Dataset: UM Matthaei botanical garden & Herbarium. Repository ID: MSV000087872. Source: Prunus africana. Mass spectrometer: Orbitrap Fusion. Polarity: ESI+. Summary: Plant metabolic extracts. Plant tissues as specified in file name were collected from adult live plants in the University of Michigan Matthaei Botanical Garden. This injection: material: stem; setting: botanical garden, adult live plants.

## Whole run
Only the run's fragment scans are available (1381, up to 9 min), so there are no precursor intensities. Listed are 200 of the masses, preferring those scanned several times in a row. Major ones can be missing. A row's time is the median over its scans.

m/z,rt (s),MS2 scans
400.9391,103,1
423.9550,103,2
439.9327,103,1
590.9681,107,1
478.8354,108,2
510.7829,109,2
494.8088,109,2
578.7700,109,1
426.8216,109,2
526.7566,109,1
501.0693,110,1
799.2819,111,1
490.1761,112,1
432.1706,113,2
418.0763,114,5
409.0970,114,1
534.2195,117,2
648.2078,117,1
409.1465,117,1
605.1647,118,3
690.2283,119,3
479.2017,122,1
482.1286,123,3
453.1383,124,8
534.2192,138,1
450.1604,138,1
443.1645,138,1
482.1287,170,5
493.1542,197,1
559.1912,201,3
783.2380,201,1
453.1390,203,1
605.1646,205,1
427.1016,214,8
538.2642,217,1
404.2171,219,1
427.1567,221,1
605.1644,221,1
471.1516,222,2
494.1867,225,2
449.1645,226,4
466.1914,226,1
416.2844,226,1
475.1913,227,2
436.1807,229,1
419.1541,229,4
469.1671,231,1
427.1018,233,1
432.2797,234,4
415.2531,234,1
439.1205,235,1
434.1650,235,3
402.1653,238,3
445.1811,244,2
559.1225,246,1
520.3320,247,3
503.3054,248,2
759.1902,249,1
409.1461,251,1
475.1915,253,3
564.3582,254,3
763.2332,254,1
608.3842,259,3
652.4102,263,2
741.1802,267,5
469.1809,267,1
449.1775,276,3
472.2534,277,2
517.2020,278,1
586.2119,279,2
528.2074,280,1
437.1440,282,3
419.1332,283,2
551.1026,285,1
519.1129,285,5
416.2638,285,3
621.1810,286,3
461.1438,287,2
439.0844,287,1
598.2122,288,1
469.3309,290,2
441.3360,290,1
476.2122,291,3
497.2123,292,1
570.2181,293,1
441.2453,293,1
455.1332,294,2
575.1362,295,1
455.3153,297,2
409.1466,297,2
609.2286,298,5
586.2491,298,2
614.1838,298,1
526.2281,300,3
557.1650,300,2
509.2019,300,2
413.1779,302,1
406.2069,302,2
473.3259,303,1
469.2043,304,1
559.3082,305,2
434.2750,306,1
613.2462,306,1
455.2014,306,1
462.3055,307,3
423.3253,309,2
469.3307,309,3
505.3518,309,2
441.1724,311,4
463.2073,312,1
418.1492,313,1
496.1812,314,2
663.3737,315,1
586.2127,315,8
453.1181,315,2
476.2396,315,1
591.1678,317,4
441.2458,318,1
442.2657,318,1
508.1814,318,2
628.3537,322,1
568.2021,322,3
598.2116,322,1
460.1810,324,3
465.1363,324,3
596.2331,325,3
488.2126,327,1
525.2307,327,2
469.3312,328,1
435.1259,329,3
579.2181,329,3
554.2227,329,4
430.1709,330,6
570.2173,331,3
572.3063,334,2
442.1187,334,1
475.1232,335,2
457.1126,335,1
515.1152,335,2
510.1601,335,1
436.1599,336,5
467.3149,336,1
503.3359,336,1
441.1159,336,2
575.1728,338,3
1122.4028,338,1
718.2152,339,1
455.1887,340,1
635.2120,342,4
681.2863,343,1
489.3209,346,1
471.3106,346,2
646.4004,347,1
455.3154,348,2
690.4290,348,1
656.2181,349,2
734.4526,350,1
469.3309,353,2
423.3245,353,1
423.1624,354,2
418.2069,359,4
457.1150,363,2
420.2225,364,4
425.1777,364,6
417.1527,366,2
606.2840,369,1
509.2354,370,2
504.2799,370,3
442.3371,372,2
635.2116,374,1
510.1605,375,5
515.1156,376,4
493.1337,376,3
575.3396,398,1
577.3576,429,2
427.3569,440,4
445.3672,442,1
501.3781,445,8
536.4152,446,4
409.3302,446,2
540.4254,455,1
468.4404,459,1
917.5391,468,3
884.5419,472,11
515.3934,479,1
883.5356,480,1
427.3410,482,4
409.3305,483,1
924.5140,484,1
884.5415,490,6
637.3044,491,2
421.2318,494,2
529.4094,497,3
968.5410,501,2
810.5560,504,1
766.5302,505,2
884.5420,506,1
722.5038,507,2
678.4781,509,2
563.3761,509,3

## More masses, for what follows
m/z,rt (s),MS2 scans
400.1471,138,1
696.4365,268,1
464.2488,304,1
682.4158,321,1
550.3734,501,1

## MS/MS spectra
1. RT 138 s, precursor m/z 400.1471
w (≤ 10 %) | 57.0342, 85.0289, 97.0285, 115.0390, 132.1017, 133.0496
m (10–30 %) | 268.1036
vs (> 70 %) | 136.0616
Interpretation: [M+H]+ of C15H21N5O8; a weak lead is Nc1ncnc2c1ncn2C1OC(COC2OC(CO)C(O)C2O)C(O)C1O or something close to it. Estimated probability 0.51.
Candidates for C15H21N5O8 [M+H]+, with the chance of each: Nc1ncnc2c1ncn2C1OC(COC2OC(CO)C(O)C2O)C(O)C1O, p=0.34; Nc1ncnc2c1ncn2C1OC(CO)C(OC2OC(CO)C(O)C2O)C1O, p=0.18; Nc1ncnc2c1ncn2C1OC(CO)C(O)C1OC1OC(CO)C(O)C1O, p=0.11; Nc1ncnc2c1ncn2C1OC(COC2OCC(O)C(O)C2O)C(O)C1O, p=0.04; OCC1OC(Nc2ncnc3c2ncn3C2OC(CO)C(O)C2O)C(O)C1O, p=0.04; not listed, p=0.29
Peaks: 136.0616: C5H6N5+; 268.1036: C10H14N5O4+

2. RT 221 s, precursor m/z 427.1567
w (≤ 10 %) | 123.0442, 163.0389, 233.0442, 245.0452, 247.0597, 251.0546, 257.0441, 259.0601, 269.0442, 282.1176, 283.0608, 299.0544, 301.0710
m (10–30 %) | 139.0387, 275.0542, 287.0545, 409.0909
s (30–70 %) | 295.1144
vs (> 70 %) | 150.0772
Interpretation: [M+H]+ of C16H22N6O8; best candidate, uncertain: CC(O)C(NC(=O)N(C)c1ncnc2c1ncn2C1OC(CO)C(O)C1O)C(=O)O. Estimated probability 0.53.
Candidates for C16H22N6O8 [M+H]+, with the chance of each: CC(O)C(NC(=O)N(C)c1ncnc2c1ncn2C1OC(CO)C(O)C1O)C(=O)O, p=0.53; not listed, p=0.47
Peaks: 139.0387: C7H7O3+; 150.0772: C6H8N5+; 233.0442: C12H9O5+

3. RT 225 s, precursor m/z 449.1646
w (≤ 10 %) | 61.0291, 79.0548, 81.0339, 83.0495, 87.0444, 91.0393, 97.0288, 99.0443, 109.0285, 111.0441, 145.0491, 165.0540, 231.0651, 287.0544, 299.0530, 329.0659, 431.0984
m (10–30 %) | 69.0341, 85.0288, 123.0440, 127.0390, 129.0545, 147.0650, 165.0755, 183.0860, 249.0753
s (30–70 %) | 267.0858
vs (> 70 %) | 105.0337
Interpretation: [M+H]+ of C19H28O12; a weak lead is O=C(OCC1OC(OCC(O)C(O)C(O)C(O)CO)C(O)C(O)C1O)c1ccccc1 or something close to it. Estimated probability 0.52.
Candidates for C19H28O12 [M+H]+, with the chance of each: O=C(OCC1OC(OCC(O)C(O)C(O)C(O)CO)C(O)C(O)C1O)c1ccccc1, p=0.38; O=C(OCC1OC(OC(C(O)CO)C(O)C(O)CO)C(O)C(O)C1O)c1ccccc1 (in silico), p=0.03; not listed, p=0.59
Peaks: 69.0341: C4H5O+; 85.0288: C4H5O2+; 105.0337: C7H5O+; 109.0285: C6H5O2+; 111.0441: C6H7O2+; 123.0440: C7H7O2+; 127.0390: C6H7O3+; 129.0545: C6H9O3+; 145.0491: C6H9O4+; 147.0650: C6H11O4+; 165.0755: C6H13O5+; 183.0860: C6H15O6+; 267.0858: C13H15O6+

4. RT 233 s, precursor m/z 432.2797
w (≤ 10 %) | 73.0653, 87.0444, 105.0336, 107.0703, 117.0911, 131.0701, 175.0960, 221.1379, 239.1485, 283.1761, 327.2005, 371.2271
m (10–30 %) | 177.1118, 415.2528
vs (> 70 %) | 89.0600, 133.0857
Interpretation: [M+NH4]+ of C18H38O10, probably Nonaethylene glycol, OCCOCCOCCOCCOCCOCCOCCOCCOCCO. Estimated probability 0.88.
Candidates for C18H38O10 [M+NH4]+, with the chance of each: Nonaethylene glycol, OCCOCCOCCOCCOCCOCCOCCOCCOCCO, p=0.88; not listed, p=0.12
Peaks: 87.0444: C4H7O2+; 89.0600: C4H9O2+; 133.0857: C6H13O3+; 177.1118: C8H17O4+; 415.2528: C18H39O10+

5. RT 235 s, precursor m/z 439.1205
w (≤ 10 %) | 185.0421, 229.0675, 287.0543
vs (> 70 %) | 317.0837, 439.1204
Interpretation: [M+Na]+ of C18H24O11; a weak lead is O=C(OC1OC(COC2OCC(O)C(O)C2O)C(O)C(O)C1O)c1ccccc1 or something close to it. Estimated probability 0.51.
Candidates for C18H24O11 [M+Na]+, with the chance of each: O=C(OC1OC(COC2OCC(O)C(O)C2O)C(O)C(O)C1O)c1ccccc1, p=0.31; Paeonicluside, O=Cc1ccccc1OC1OC(COC2OCC(O)C(O)C2O)C(O)C(O)C1O, p=0.05; O=C(OC1OC(COC2OCC(O)(CO)C2O)C(O)C(O)C1O)c1ccccc1 (in silico), p=0.04; not listed, p=0.60
Peaks: 317.0837: C11H18NaO9+; 439.1204: C18H24NaO11+ (precursor)

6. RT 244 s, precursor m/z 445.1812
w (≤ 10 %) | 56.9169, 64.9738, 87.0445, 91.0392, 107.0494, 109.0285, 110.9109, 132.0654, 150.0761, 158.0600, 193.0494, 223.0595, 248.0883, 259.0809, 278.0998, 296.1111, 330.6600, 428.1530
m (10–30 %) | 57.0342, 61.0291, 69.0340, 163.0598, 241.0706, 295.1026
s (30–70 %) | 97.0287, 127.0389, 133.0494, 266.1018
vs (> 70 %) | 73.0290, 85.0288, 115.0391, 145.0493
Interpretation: [M+NH4]+ of C19H25NO10; a weak lead is Vicianin, N#CC(OC1OC(COC2OCC(O)C(O)C2O)C(O)C(O)C1O)c1ccccc1 or something close to it. Estimated probability 0.51.
Candidates for C19H25NO10 [M+NH4]+, with the chance of each: Vicianin, N#CC(OC1OC(COC2OCC(O)C(O)C2O)C(O)C(O)C1O)c1ccccc1, p=0.38; N#CCc1ccc(OC2OC(COC3OCC(O)C(O)C3O)C(O)C(O)C2O)cc1 (in silico), p=0.04; not listed, p=0.58
Peaks: 57.0342: C3H5O+; 61.0291: C2H5O2+; 69.0340: C4H5O+; 73.0290: C3H5O2+; 85.0288: C4H5O2+; 87.0445: C4H7O2+; 91.0392: C3H7O3+; 97.0287: C5H5O2+; 107.0494: C7H7O+; 115.0391: C5H7O3+; 127.0389: C6H7O3+; 133.0494: C5H9O4+; 145.0493: C6H9O4+; 150.0761: C5H12NO4+; 158.0600: C10H8NO+; 163.0598: C6H11O5+; 223.0595: C11H11O5+; 241.0706: C11H13O6+; 259.0809: C11H15O7+; 266.1018: C13H16NO5+; 295.1026: C11H19O9+

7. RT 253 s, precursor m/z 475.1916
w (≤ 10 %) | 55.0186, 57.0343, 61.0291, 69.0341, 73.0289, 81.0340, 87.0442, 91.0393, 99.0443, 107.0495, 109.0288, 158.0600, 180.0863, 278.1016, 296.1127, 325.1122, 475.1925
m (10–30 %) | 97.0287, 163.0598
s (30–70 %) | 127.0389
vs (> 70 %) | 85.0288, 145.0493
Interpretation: Neutral formula C20H27NO11 ([M+NH4]+); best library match amygdalin, SMILES N#CC(OC1OC(COC2OC(CO)C(O)C(O)C2O)C(O)C(O)C1O)c1ccccc1. No standard was run, so an isomer is possible.
Peaks: 55.0186: C3H3O+; 57.0343: C3H5O+; 61.0291: C2H5O2+; 69.0341: C4H5O+; 73.0289: C3H5O2+; 81.0340: C5H5O+; 85.0288: C4H5O2+; 87.0442: C4H7O2+; 91.0393: C3H7O3+; 97.0287: C5H5O2+; 99.0443: C5H7O2+; 107.0495: C7H7O+; 109.0288: C6H5O2+; 127.0389: C6H7O3+; 145.0493: C6H9O4+; 163.0598: C6H11O5+; 180.0863: C6H14NO5+; 278.1016: C14H16NO5+; 296.1127: C14H18NO6+; 325.1122: C12H21O10+; 475.1925: C20H31N2O11+ (precursor)

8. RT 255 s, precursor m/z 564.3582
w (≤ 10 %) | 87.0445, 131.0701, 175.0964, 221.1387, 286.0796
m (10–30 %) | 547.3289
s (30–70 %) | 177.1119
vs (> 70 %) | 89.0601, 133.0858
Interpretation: [M+NH4]+ of dodecaethylene glycol (C24H50O13); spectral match. O(CCOCCOCCOCCO)CCOCCOCCOCCOCCOCCOCCOCCO A positional isomer or stereoisomer could give the same spectrum.
Peaks: 87.0445: C4H7O2+; 89.0601: C4H9O2+; 131.0701: C6H11O3+; 133.0858: C6H13O3+; 175.0964: C8H15O4+; 177.1119: C8H17O4+; 221.1387: C10H21O5+

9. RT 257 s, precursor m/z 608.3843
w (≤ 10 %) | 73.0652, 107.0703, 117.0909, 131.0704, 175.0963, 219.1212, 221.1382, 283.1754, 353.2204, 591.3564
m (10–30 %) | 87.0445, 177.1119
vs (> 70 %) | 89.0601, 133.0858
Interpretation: Tentative: HO-PEG13-OH (C26H54O14, [M+NH4]+), OCCOCCOCCOCCOCCOCCOCCOCCOCCOCCOCCOCCOCCO, or a close isomer.
Peaks: 73.0652: C4H9O+; 87.0445: C4H7O2+; 89.0601: C4H9O2+; 117.0909: C6H13O2+; 133.0858: C6H13O3+; 177.1119: C8H17O4+; 221.1382: C10H21O5+

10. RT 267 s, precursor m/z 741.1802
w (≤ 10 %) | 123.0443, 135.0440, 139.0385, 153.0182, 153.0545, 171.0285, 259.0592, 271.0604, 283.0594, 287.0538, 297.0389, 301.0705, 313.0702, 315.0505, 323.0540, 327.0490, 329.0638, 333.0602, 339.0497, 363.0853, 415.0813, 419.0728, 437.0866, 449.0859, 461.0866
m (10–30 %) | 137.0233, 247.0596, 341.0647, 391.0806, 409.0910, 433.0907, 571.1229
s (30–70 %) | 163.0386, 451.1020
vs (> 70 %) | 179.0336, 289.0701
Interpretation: [M+H]+ of C39H32O15, probably cinchonain IIa, O=C1CC(c2ccc(O)c(O)c2)c2c(cc(O)c3c2OC(c2ccc(O)c(O)c2)C(O)C3c2c(O)cc(O)c3c2OC(c2ccc(O)c(O)c2)C(O)C3)O1. Estimated probability 0.75.
Candidates for C39H32O15 [M+H]+, with the chance of each: cinchonain IIa, O=C1CC(c2ccc(O)c(O)c2)c2c(cc(O)c3c2OC(c2ccc(O)c(O)c2)C(O)C3c2c(O)cc(O)c3c2OC(c2ccc(O)c(O)c2)C(O)C3)O1, p=0.75; not listed, p=0.25
Peaks: 123.0443: C7H7O2+; 137.0233: C7H5O3+; 139.0385: C7H7O3+; 153.0545: C8H9O3+; 163.0386: C9H7O3+; 179.0336: C9H7O4+; 247.0596: C13H11O5+; 289.0701: C15H13O6+; 301.0705: C16H13O6+; 315.0505: C16H11O7+; 323.0540: C18H11O6+; 327.0490: C17H11O7+; 339.0497: C18H11O7+; 341.0647: C18H13O7+; 391.0806: C22H15O7+; 409.0910: C22H17O8+; 433.0907: C24H17O8+; 437.0866: C23H17O9+; 449.0859: C24H17O9+; 451.1020: C24H19O9+; 461.0866: C25H17O9+; 571.1229: C31H23O11+

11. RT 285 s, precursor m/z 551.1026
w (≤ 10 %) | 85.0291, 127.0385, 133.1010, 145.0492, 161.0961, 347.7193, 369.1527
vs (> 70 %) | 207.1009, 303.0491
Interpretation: [M+H]+ of C24H22O15; probably Quercetin 3-O-malonylglucoside, O=C(O)CC(=O)OCC1OC(Oc2c(-c3ccc(O)c(O)c3)oc3cc(O)cc(O)c3c2=O)C(O)C(O)C1O or a near isomer. Estimated probability 0.86.
Candidates for C24H22O15 [M+H]+, with the chance of each: Quercetin 3-O-malonylglucoside, O=C(O)CC(=O)OCC1OC(Oc2c(-c3ccc(O)c(O)c3)oc3cc(O)cc(O)c3c2=O)C(O)C(O)C1O, p=0.34; O=C(O)CC(=O)OC1C(O)C(CO)OC(Oc2c(-c3ccc(O)c(O)c3)oc3cc(O)cc(O)c3c2=O)C1O, p=0.13; O=C(O)CC(=O)OCC1OC(Oc2cc3c(O)cc(=O)cc-3oc2-c2cc(O)c(O)c(O)c2)C(O)C(O)C1O, p=0.05; not listed, p=0.48
Peaks: 85.0291: C4H5O2+; 127.0385: C6H7O3+; 133.1010: C10H13+; 145.0492: C6H9O4+; 161.0961: C11H13O+; 207.1009: C12H15O3+; 303.0491: C15H11O7+

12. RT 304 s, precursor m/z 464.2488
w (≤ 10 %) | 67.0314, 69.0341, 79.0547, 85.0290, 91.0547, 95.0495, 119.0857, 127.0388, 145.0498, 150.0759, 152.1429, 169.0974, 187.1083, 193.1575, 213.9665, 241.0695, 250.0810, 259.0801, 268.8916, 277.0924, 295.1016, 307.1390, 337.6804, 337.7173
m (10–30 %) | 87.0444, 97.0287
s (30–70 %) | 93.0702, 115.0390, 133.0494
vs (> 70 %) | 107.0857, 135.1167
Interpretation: CC1(C)C2CC=C(COC3OC(COC4OCC(O)(CO)C4O)C(O)C(O)C3O)C1C2 or a close isomer (C21H34O10, [M+NH4]+). Estimated probability 0.95.
Candidates for C21H34O10 [M+NH4]+, with the chance of each: CC1(C)C2CC=C(COC3OC(COC4OC(CO)C(O)C4O)C(O)C(O)C3O)C1C2, p=0.09; CC1(C)C2CC=C(COC3OC(COC4OCC(O)(CO)C4O)C(O)C(O)C3O)C1C2, p=0.09; CC1(C)C2C=C(COC3OC(COC4OCC(O)(CO)C4O)C(O)C(O)C3O)CC1C2, p=0.08; CC1(C)C2CC=C(COC3OC(COC4OCC(O)C(O)C4O)C(O)C(O)C3O)C1C2, p=0.05; not listed, p=0.69
Peaks: 69.0341: C4H5O+; 85.0290: C4H5O2+; 87.0444: C4H7O2+; 91.0547: C7H7+; 93.0702: C7H9+; 97.0287: C5H5O2+; 107.0857: C8H11+; 115.0390: C5H7O3+; 133.0494: C5H9O4+; 135.1167: C10H15+; 145.0498: C6H9O4+; 152.1429: C10H18N+; 295.1016: C11H19O9+; 307.1390: C13H23O8+

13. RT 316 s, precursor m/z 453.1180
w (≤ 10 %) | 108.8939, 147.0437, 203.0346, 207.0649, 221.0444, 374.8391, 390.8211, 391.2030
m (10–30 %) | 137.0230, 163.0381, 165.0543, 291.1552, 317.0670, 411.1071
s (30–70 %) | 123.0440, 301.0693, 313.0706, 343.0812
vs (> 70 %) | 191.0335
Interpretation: [M+H]+ of C24H20O9; a weak lead is Cinchonain-Ib, O=C1CC(c2ccc(O)c(O)c2)c2c(cc(O)c3c2OC(c2ccc(O)c(O)c2)C(O)C3)O1 or something close to it. Estimated probability 0.53.
Candidates for C24H20O9 [M+H]+, with the chance of each: Cinchonain-Ib, O=C1CC(c2ccc(O)c(O)c2)c2c(cc(O)c3c2OC(c2ccc(O)c(O)c2)C(O)C3)O1, p=0.39; cinchonain Id, O=C1CC(c2ccc(O)c(O)c2)c2c(O)cc3c(c2O1)CC(O)C(c1ccc(O)c(O)c1)O3, p=0.05; O=C1CC(c2ccc(O)c(O)c2)c2c(cc3c(c2O)CC(O)C(c2ccc(O)c(O)c2)O3)O1, p=0.04; not listed, p=0.52
Peaks: 123.0440: C7H7O2+; 137.0230: C7H5O3+; 147.0437: C9H7O2+; 163.0381: C9H7O3+; 165.0543: C9H9O3+; 191.0335: C10H7O4+; 203.0346: C11H7O4+; 207.0649: C11H11O4+; 221.0444: C11H9O5+; 313.0706: C17H13O6+; 343.0812: C18H15O7+; 411.1071: C22H19O8+

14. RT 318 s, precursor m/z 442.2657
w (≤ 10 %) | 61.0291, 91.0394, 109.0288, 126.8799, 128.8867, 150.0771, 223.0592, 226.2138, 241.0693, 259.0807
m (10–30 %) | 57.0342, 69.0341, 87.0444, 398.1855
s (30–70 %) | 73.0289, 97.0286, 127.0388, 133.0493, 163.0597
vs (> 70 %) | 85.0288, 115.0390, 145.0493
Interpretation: [M+NH4]+ of 2-octoxy-6-[[(2S,3R,4S,5R)-3,4,5-trihydroxyoxan-2-yl]oxymethyl]oxane-3,4,5-triol (C19H36O10); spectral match. CCCCCCCCOC1OC(COC2OCC(O)C(O)C2O)C(O)C(O)C1O No standard was run, so an isomer is possible.
Peaks: 57.0342: C3H5O+; 61.0291: C2H5O2+; 69.0341: C4H5O+; 73.0289: C3H5O2+; 85.0288: C4H5O2+; 87.0444: C4H7O2+; 91.0394: C3H7O3+; 97.0286: C5H5O2+; 109.0288: C6H5O2+; 115.0390: C5H7O3+; 127.0388: C6H7O3+; 133.0493: C5H9O4+; 145.0493: C6H9O4+; 150.0771: C5H12NO4+; 163.0597: C6H11O5+

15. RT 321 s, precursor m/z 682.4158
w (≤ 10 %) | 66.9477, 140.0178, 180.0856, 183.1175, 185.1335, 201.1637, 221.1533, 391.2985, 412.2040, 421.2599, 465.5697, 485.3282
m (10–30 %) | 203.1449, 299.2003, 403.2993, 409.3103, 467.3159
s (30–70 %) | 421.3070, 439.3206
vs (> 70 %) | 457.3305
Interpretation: [M+NH4]+ of C36H56O11; a weak lead is Ilexsaponin A1, CC1CCC2(C(=O)OC3OC(CO)C(O)C(O)C3O)CCC3(C)C(=CCC4C5(C)CCC(O)C(C)(C(=O)O)C5CCC43C)C2C1(C)O or something close to it. Estimated probability 0.57.
Peaks: 183.1175: C14H15+; 185.1335: C14H17+; 201.1637: C15H21+; 221.1533: C14H21O2+; 299.2003: C20H27O2+; 409.3103: C28H41O2+; 421.2599: C24H37O6+; 439.3206: C29H43O3+; 457.3305: C29H45O4+; 485.3282: C30H45O5+

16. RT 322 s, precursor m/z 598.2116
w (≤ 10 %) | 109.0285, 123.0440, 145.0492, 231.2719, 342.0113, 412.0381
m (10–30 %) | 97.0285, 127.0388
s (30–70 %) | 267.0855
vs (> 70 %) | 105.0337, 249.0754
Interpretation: C27H32O14, [M+NH4]+: O=C(OCC1OC(Oc2ccc(O)cc2COC(=O)C2(O)C(O)CCC(O)C2O)C(O)C(O)C1O)c1ccccc1 or an isomer (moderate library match).
Peaks: 97.0285: C5H5O2+; 105.0337: C7H5O+; 109.0285: C6H5O2+; 123.0440: C7H7O2+; 127.0388: C6H7O3+; 145.0492: C6H9O4+; 249.0754: C13H13O5+; 267.0855: C13H15O6+

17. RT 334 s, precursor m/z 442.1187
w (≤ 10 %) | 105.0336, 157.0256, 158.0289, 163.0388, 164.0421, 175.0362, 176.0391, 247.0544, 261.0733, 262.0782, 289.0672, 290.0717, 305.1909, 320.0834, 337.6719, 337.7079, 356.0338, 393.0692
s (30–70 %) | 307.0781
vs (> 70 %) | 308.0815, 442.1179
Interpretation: [M+H]+ of C17H20FN5O6S; best candidate, uncertain: CSc1nc(C2C(=O)NC(C(C)O)C2=O)c2ncn(C3OC(CO)C(O)C3F)c2n1. Estimated probability 0.66.
Candidates for C17H20FN5O6S [M+H]+, with the chance of each: CSc1nc(C2C(=O)NC(C(C)O)C2=O)c2ncn(C3OC(CO)C(O)C3F)c2n1, p=0.66; not listed, p=0.34
Peaks: 163.0388: C9H7O3+; 307.0781: C14H14FN3O2S+•; 442.1179: C17H21FN5O6S+ (precursor)

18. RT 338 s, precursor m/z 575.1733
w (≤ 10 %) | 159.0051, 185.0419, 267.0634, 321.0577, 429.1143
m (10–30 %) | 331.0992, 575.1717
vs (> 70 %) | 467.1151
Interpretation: [M+Na]+ of C26H32O13; probably benzyl 2-neohesperidosyloxy-6-hydroxybenzoate, CC1OC(OC2C(Oc3cccc(O)c3C(=O)OCc3ccccc3)OC(CO)C(O)C2O)C(O)C(O)C1O or a near isomer. Estimated probability 0.80.
Candidates for C26H32O13 [M+Na]+, with the chance of each: benzyl 2-neohesperidosyloxy-6-hydroxybenzoate, CC1OC(OC2C(Oc3cccc(O)c3C(=O)OCc3ccccc3)OC(CO)C(O)C2O)C(O)C(O)C1O, p=0.11; not listed, p=0.89
Peaks: 321.0577: C13H14NaO8+; 331.0992: C12H20NaO9+; 467.1151: C19H24NaO12+; 575.1717: C26H32NaO13+ (precursor)

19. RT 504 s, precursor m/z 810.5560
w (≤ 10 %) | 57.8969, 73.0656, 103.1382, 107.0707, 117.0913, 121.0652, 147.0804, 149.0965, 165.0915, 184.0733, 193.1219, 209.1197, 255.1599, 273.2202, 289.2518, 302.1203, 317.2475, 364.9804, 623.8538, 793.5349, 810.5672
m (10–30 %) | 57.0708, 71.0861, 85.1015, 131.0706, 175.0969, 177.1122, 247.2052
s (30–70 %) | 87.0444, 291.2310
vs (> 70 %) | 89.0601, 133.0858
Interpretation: [M+NH4]+ of C41H76O14; a weak lead is CCCCCCCCCc1ccc(OCCOCCOCCOCCOCCOCCOCCOCCOCCOCCOCCOCCOCCO)cc1 or something close to it. Estimated probability 0.52.
Candidates for C41H76O14 [M+NH4]+, with the chance of each: CCCCCCCCCc1ccc(OCCOCCOCCOCCOCCOCCOCCOCCOCCOCCOCCOCCOCCO)cc1, p=0.23; CCCCCCC(C)(C)c1ccc(OCCOCCOCCOCCOCCOCCOCCOCCOCCOCCOCCOCCOCCO)cc1, p=0.05; CCC(C)CCC(CC)c1ccc(OCCOCCOCCOCCOCCOCCOCCOCCOCCOCCOCCOCCOCCO)cc1, p=0.05; CCCCCC(C)(CC)c1ccc(OCCOCCOCCOCCOCCOCCOCCOCCOCCOCCOCCOCCOCCO)cc1, p=0.03; not listed, p=0.64
Peaks: 57.0708: C4H9+; 71.0861: C5H11+; 73.0656: C4H9O+; 85.1015: C6H13+; 87.0444: C4H7O2+; 89.0601: C4H9O2+; 121.0652: C8H9O+; 131.0706: C6H11O3+; 133.0858: C6H13O3+; 147.0804: C10H11O+; 149.0965: C10H13O+; 165.0915: C10H13O2+; 175.0969: C8H15O4+; 177.1122: C8H17O4+; 193.1219: C12H17O2+; 247.2052: C17H27O+; 255.1599: C14H23O4+; 289.2518: C20H33O+; 291.2310: C19H31O2+; 317.2475: C21H33O2+; 810.5672: C41H80NO14+ (precursor)

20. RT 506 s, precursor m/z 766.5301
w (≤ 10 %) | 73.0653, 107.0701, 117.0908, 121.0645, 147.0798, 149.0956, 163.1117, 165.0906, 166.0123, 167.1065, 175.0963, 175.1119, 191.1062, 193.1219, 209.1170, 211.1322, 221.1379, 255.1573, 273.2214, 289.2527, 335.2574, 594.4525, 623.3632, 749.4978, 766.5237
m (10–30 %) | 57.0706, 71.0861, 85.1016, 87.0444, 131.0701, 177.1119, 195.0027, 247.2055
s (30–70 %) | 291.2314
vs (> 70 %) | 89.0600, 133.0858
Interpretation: [M+NH4]+ of C39H72O13; a weak lead is CCCCCCCCCc1ccc(OCCOCCOCCOCCOCCOCCOCCOCCOCCOCCOCCOCCO)cc1 or something close to it. Estimated probability 0.52.
Candidates for C39H72O13 [M+NH4]+, with the chance of each: CCCCCCCCCc1ccc(OCCOCCOCCOCCOCCOCCOCCOCCOCCOCCOCCOCCO)cc1, p=0.33; CCCCCCC(C)(C)c1ccc(OCCOCCOCCOCCOCCOCCOCCOCCOCCOCCOCCOCCO)cc1, p=0.04; not listed, p=0.63
Peaks: 57.0706: C4H9+; 71.0861: C5H11+; 85.1016: C6H13+; 87.0444: C4H7O2+; 89.0600: C4H9O2+; 121.0645: C8H9O+; 131.0701: C6H11O3+; 133.0858: C6H13O3+; 147.0798: C10H11O+; 149.0956: C10H13O+; 165.0906: C10H13O2+; 175.0963: C8H15O4+; 177.1119: C8H17O4+; 191.1062: C12H15O2+; 247.2055: C17H27O+; 273.2214: C19H29O+; 291.2314: C19H31O2+; 335.2574: C21H35O3+; 766.5237: C39H76NO13+ (precursor)

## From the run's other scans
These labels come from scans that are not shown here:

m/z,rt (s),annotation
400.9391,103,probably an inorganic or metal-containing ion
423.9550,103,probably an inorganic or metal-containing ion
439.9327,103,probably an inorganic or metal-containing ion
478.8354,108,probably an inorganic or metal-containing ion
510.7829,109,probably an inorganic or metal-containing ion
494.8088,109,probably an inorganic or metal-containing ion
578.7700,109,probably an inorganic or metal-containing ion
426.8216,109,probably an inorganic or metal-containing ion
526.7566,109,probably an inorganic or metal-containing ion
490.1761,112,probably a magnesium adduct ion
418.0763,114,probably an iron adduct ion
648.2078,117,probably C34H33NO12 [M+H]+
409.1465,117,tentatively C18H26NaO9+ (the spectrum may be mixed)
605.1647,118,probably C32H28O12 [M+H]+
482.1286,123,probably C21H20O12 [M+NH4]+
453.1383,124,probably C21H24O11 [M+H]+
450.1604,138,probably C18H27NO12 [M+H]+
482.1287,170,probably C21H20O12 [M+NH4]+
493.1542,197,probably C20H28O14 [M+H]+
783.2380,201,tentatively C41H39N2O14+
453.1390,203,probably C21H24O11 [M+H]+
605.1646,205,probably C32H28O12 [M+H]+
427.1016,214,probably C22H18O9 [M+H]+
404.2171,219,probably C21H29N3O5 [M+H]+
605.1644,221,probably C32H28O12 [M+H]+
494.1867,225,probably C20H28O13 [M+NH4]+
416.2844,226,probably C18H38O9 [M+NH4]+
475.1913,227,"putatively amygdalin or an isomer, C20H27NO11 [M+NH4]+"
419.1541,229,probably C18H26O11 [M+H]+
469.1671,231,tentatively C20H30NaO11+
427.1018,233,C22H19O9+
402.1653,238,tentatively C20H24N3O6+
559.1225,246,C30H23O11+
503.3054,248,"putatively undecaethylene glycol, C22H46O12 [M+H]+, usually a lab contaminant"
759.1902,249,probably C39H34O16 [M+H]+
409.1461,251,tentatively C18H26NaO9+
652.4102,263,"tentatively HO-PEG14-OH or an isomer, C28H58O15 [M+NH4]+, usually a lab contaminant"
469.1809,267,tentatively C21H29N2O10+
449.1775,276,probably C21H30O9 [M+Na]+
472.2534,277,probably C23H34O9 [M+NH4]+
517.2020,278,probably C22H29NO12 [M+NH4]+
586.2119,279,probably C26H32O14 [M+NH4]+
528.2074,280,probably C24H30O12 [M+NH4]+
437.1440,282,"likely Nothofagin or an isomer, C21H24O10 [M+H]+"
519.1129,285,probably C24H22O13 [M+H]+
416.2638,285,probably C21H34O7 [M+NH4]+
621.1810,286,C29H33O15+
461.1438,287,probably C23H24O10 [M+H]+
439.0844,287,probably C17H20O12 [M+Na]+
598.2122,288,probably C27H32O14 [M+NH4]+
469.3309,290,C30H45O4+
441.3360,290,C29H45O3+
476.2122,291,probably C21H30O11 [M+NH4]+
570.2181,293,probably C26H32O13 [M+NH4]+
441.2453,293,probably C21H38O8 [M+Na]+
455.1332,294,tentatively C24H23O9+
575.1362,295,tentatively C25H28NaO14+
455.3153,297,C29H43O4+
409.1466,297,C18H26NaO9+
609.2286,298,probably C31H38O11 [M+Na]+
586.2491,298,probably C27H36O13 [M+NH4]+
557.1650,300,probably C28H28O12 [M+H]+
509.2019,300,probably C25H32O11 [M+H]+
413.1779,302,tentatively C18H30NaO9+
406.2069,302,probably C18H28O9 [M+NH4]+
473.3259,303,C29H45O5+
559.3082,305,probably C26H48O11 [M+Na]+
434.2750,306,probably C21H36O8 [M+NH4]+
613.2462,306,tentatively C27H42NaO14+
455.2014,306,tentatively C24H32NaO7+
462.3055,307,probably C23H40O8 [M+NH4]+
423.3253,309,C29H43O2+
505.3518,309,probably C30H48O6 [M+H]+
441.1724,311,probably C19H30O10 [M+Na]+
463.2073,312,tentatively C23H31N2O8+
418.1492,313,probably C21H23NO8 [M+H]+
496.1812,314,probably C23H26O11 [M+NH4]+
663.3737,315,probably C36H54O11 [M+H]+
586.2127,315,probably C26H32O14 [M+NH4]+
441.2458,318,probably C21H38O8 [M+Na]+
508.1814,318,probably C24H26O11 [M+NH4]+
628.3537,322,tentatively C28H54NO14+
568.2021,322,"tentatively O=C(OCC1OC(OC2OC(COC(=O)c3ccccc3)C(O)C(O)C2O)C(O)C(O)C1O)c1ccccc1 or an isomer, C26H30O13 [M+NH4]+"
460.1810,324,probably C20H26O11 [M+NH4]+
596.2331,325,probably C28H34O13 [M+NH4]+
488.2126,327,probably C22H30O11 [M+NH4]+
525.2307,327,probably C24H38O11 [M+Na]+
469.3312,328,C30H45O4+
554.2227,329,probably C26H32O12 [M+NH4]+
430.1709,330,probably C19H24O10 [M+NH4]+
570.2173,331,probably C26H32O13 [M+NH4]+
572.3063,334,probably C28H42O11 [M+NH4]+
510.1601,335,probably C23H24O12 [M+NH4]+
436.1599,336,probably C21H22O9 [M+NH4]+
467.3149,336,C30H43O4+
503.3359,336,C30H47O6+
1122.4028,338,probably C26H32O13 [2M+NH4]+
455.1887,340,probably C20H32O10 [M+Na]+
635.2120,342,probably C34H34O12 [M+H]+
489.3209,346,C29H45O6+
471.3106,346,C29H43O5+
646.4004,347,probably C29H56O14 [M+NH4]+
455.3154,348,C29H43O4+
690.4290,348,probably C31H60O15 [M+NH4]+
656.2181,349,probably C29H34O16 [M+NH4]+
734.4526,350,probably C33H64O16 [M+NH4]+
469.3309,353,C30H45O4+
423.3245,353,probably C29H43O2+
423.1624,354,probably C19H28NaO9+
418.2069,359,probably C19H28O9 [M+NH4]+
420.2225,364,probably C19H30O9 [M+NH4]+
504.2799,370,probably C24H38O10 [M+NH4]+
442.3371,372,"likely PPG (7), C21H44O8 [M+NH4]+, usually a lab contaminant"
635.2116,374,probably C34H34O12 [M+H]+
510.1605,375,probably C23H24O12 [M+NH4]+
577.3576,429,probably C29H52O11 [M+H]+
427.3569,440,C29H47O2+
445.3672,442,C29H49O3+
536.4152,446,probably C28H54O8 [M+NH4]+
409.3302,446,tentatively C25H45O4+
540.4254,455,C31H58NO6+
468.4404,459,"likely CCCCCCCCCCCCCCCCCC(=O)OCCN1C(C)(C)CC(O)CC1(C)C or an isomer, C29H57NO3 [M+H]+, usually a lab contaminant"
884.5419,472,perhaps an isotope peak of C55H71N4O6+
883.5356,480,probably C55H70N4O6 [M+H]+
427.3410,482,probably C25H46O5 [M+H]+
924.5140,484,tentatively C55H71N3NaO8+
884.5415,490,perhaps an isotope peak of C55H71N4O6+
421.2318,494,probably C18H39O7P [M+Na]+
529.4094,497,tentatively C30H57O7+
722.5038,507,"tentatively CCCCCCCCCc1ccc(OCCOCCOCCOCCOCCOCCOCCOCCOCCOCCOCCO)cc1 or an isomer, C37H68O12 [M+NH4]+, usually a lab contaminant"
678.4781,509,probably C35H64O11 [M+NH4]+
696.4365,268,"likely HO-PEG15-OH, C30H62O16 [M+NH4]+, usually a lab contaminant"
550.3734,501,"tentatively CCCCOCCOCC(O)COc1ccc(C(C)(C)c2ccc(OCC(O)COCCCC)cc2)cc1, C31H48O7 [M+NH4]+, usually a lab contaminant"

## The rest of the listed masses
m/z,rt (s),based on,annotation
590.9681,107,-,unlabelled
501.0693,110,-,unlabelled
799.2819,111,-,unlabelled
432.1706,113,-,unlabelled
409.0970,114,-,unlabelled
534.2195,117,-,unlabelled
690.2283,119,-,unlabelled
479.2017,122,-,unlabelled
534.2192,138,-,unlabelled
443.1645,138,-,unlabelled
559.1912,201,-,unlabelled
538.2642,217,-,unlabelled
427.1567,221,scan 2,"tentatively CC(O)C(NC(=O)N(C)c1ncnc2c1ncn2C1OC(CO)C(O)C1O)C(=O)O, C16H22N6O8 [M+H]+"
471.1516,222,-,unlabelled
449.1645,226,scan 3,"tentatively O=C(OCC1OC(OCC(O)C(O)C(O)C(O)CO)C(O)C(O)C1O)c1ccccc1 or an isomer, C19H28O12 [M+H]+"
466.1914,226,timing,probably [M+NH4]+ of the molecule that gives 449.1645 (C19H28O12)
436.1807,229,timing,probably [M+NH4]+ of the molecule that gives 419.1541 (C18H26O11)
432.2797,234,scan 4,"likely Nonaethylene glycol, C18H38O10 [M+NH4]+, usually a lab contaminant"
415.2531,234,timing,"probably [M+H]+ of the molecule that gives 432.2797 (likely Nonaethylene glycol), usually a lab contaminant"
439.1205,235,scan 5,"tentatively O=C(OC1OC(COC2OCC(O)C(O)C2O)C(O)C(O)C1O)c1ccccc1 or an isomer, C18H24O11 [M+Na]+"
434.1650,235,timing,probably [M+NH4]+ of the molecule that gives 439.1205 (C18H24O11)
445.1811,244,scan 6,"tentatively Vicianin or an isomer, C19H25NO10 [M+NH4]+"
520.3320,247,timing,"probably [M+NH4]+ of the molecule that gives 503.3054 (putatively undecaethylene glycol), usually a lab contaminant"
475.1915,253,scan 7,"putatively amygdalin or an isomer, C20H27NO11 [M+NH4]+"
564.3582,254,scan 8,"putatively dodecaethylene glycol, C24H50O13 [M+NH4]+, usually a lab contaminant"
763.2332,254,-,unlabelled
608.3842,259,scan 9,"tentatively HO-PEG13-OH or an isomer, C26H54O14 [M+NH4]+, usually a lab contaminant"
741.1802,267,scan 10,"likely cinchonain IIa, C39H32O15 [M+H]+"
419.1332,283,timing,probably [M+H-H2O]+ of the molecule that gives 437.1440 (likely Nothofagin or an isomer)
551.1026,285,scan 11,"likely Quercetin 3-O-malonylglucoside or an isomer, C24H22O15 [M+H]+"
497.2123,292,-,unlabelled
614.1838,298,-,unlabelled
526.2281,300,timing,probably [M+NH4]+ of the molecule that gives 509.2019 (C25H32O11)
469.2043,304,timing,probably [M+Na]+ of the molecule that gives 464.2488 (C21H34O10)
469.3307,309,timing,probably [M+H-2H2O]+ of the molecule that gives 505.3518 (C30H48O6)
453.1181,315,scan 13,"tentatively Cinchonain-Ib or an isomer, C24H20O9 [M+H]+"
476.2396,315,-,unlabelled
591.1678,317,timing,probably [M+Na]+ of the molecule that gives 586.2127 (C26H32O14)
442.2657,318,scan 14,"putatively 2-octoxy-6-[[(2S,3R,4S,5R)-3,4,5-trihydroxyoxan-2-yl]oxymethyl]oxane-3,4,5-triol or an isomer, C19H36O10 [M+NH4]+"
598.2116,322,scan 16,"tentatively O=C(OCC1OC(Oc2ccc(O)cc2COC(=O)C2(O)C(O)CCC(O)C2O)C(O)C(O)C1O)c1ccccc1 or an isomer, C27H32O14 [M+NH4]+"
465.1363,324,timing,probably [M+Na]+ of the molecule that gives 460.1810 (C20H26O11)
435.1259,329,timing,probably [M+Na]+ of the molecule that gives 430.1709 (C19H24O10)
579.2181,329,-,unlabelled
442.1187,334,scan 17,"tentatively CSc1nc(C2C(=O)NC(C(C)O)C2=O)c2ncn(C3OC(CO)C(O)C3F)c2n1, C17H20FN5O6S [M+H]+"
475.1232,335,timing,probably [M+H-H2O]+ of the molecule that gives 510.1601 (C23H24O12)
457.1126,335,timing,probably [M+H-2H2O]+ of the molecule that gives 510.1601 (C23H24O12)
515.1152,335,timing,probably [M+Na]+ of the molecule that gives 510.1601 (C23H24O12)
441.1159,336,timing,probably [M+Na]+ of the molecule that gives 436.1599 (C21H22O9)
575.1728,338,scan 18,"likely benzyl 2-neohesperidosyloxy-6-hydroxybenzoate or an isomer, C26H32O13 [M+Na]+"
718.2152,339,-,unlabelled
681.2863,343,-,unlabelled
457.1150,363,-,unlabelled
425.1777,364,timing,probably [M+Na]+ of the molecule that gives 420.2225 (C19H30O9)
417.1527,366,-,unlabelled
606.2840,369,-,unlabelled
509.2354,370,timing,probably [M+Na]+ of the molecule that gives 504.2799 (C24H38O10)
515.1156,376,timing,probably [M+Na]+ of the molecule that gives 510.1605 (C23H24O12)
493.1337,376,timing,probably [M+H]+ of the molecule that gives 510.1605 (C23H24O12)
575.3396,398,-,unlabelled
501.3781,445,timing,probably [M+H-H2O]+ of the molecule that gives 536.4152 (C28H54O8)
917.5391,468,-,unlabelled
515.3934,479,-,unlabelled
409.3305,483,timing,probably [M+H-H2O]+ of the molecule that gives 427.3410 (C25H46O5)
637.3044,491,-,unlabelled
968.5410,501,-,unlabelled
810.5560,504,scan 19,"tentatively CCCCCCCCCc1ccc(OCCOCCOCCOCCOCCOCCOCCOCCOCCOCCOCCOCCOCCO)cc1 or an isomer, C41H76O14 [M+NH4]+, usually a lab contaminant"
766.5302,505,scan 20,"tentatively CCCCCCCCCc1ccc(OCCOCCOCCOCCOCCOCCOCCOCCOCCOCCOCCOCCO)cc1 or an isomer, C39H72O13 [M+NH4]+, usually a lab contaminant"
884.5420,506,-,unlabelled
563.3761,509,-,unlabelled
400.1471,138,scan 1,"tentatively Nc1ncnc2c1ncn2C1OC(COC2OC(CO)C(O)C2O)C(O)C1O or an isomer, C15H21N5O8 [M+H]+"
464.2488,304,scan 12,"CC1(C)C2CC=C(COC3OC(COC4OCC(O)(CO)C4O)C(O)C(O)C3O)C1C2 or an isomer, C21H34O10 [M+NH4]+"
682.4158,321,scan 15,"tentatively Ilexsaponin A1 or an isomer, C36H56O11 [M+NH4]+"

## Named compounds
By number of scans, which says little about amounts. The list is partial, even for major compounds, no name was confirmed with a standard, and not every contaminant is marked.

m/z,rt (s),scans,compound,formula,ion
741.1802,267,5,likely cinchonain IIa,C39H32O15,[M+H]+
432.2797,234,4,"likely Nonaethylene glycol, usually a lab contaminant",C18H38O10,[M+NH4]+
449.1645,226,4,tentatively O=C(OCC1OC(OCC(O)C(O)C(O)C(O)CO)C(O)C(O)C1O)c1ccccc1 or an isomer,C19H28O12,[M+H]+
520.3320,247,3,"putatively undecaethylene glycol, usually a lab contaminant",C22H46O12,probably [M+NH4]+
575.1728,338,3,likely benzyl 2-neohesperidosyloxy-6-hydroxybenzoate or an isomer,C26H32O13,[M+Na]+
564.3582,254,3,"putatively dodecaethylene glycol, usually a lab contaminant",C24H50O13,[M+NH4]+
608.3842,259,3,"tentatively HO-PEG13-OH or an isomer, usually a lab contaminant",C26H54O14,[M+NH4]+
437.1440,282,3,likely Nothofagin or an isomer,C21H24O10,[M+H]+
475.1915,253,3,putatively amygdalin or an isomer,C20H27NO11,[M+NH4]+
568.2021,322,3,tentatively O=C(OCC1OC(OC2OC(COC(=O)c3ccccc3)C(O)C(O)C2O)C(O)C(O)C1O)c1ccccc1 or an isomer,C26H30O13,[M+NH4]+
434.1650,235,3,tentatively O=C(OC1OC(COC2OCC(O)C(O)C2O)C(O)C(O)C1O)c1ccccc1 or an isomer,C18H24O11,probably [M+NH4]+
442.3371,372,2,"likely PPG (7), usually a lab contaminant",C21H44O8,[M+NH4]+
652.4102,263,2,"tentatively HO-PEG14-OH or an isomer, usually a lab contaminant",C28H58O15,[M+NH4]+
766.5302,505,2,"tentatively CCCCCCCCCc1ccc(OCCOCCOCCOCCOCCOCCOCCOCCOCCOCCOCCOCCO)cc1 or an isomer, usually a lab contaminant",C39H72O13,[M+NH4]+
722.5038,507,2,"tentatively CCCCCCCCCc1ccc(OCCOCCOCCOCCOCCOCCOCCOCCOCCOCCOCCO)cc1 or an isomer, usually a lab contaminant",C37H68O12,[M+NH4]+
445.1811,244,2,tentatively Vicianin or an isomer,C19H25NO10,[M+NH4]+
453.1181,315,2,tentatively Cinchonain-Ib or an isomer,C24H20O9,[M+H]+
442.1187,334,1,tentatively CSc1nc(C2C(=O)NC(C(C)O)C2=O)c2ncn(C3OC(CO)C(O)C3F)c2n1,C17H20FN5O6S,[M+H]+
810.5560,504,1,"tentatively CCCCCCCCCc1ccc(OCCOCCOCCOCCOCCOCCOCCOCCOCCOCCOCCOCCOCCO)cc1 or an isomer, usually a lab contaminant",C41H76O14,[M+NH4]+
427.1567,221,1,tentatively CC(O)C(NC(=O)N(C)c1ncnc2c1ncn2C1OC(CO)C(O)C1O)C(=O)O,C16H22N6O8,[M+H]+
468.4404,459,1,"likely CCCCCCCCCCCCCCCCCC(=O)OCCN1C(C)(C)CC(O)CC1(C)C or an isomer, usually a lab contaminant",C29H57NO3,[M+H]+
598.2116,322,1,tentatively O=C(OCC1OC(Oc2ccc(O)cc2COC(=O)C2(O)C(O)CCC(O)C2O)C(O)C(O)C1O)c1ccccc1 or an isomer,C27H32O14,[M+NH4]+
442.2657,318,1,"putatively 2-octoxy-6-[[(2S,3R,4S,5R)-3,4,5-trihydroxyoxan-2-yl]oxymethyl]oxane-3,4,5-triol or an isomer",C19H36O10,[M+NH4]+
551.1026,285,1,likely Quercetin 3-O-malonylglucoside or an isomer,C24H22O15,[M+H]+
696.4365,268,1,"likely HO-PEG15-OH, usually a lab contaminant",C30H62O16,[M+NH4]+
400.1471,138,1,tentatively Nc1ncnc2c1ncn2C1OC(COC2OC(CO)C(O)C2O)C(O)C1O or an isomer,C15H21N5O8,[M+H]+
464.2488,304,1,CC1(C)C2CC=C(COC3OC(COC4OCC(O)(CO)C4O)C(O)C(O)C3O)C1C2 or an isomer,C21H34O10,[M+NH4]+
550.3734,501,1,"tentatively CCCCOCCOCC(O)COc1ccc(C(C)(C)c2ccc(OCC(O)COCCCC)cc2)cc1, usually a lab contaminant",C31H48O7,[M+NH4]+
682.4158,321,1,tentatively Ilexsaponin A1 or an isomer,C36H56O11,[M+NH4]+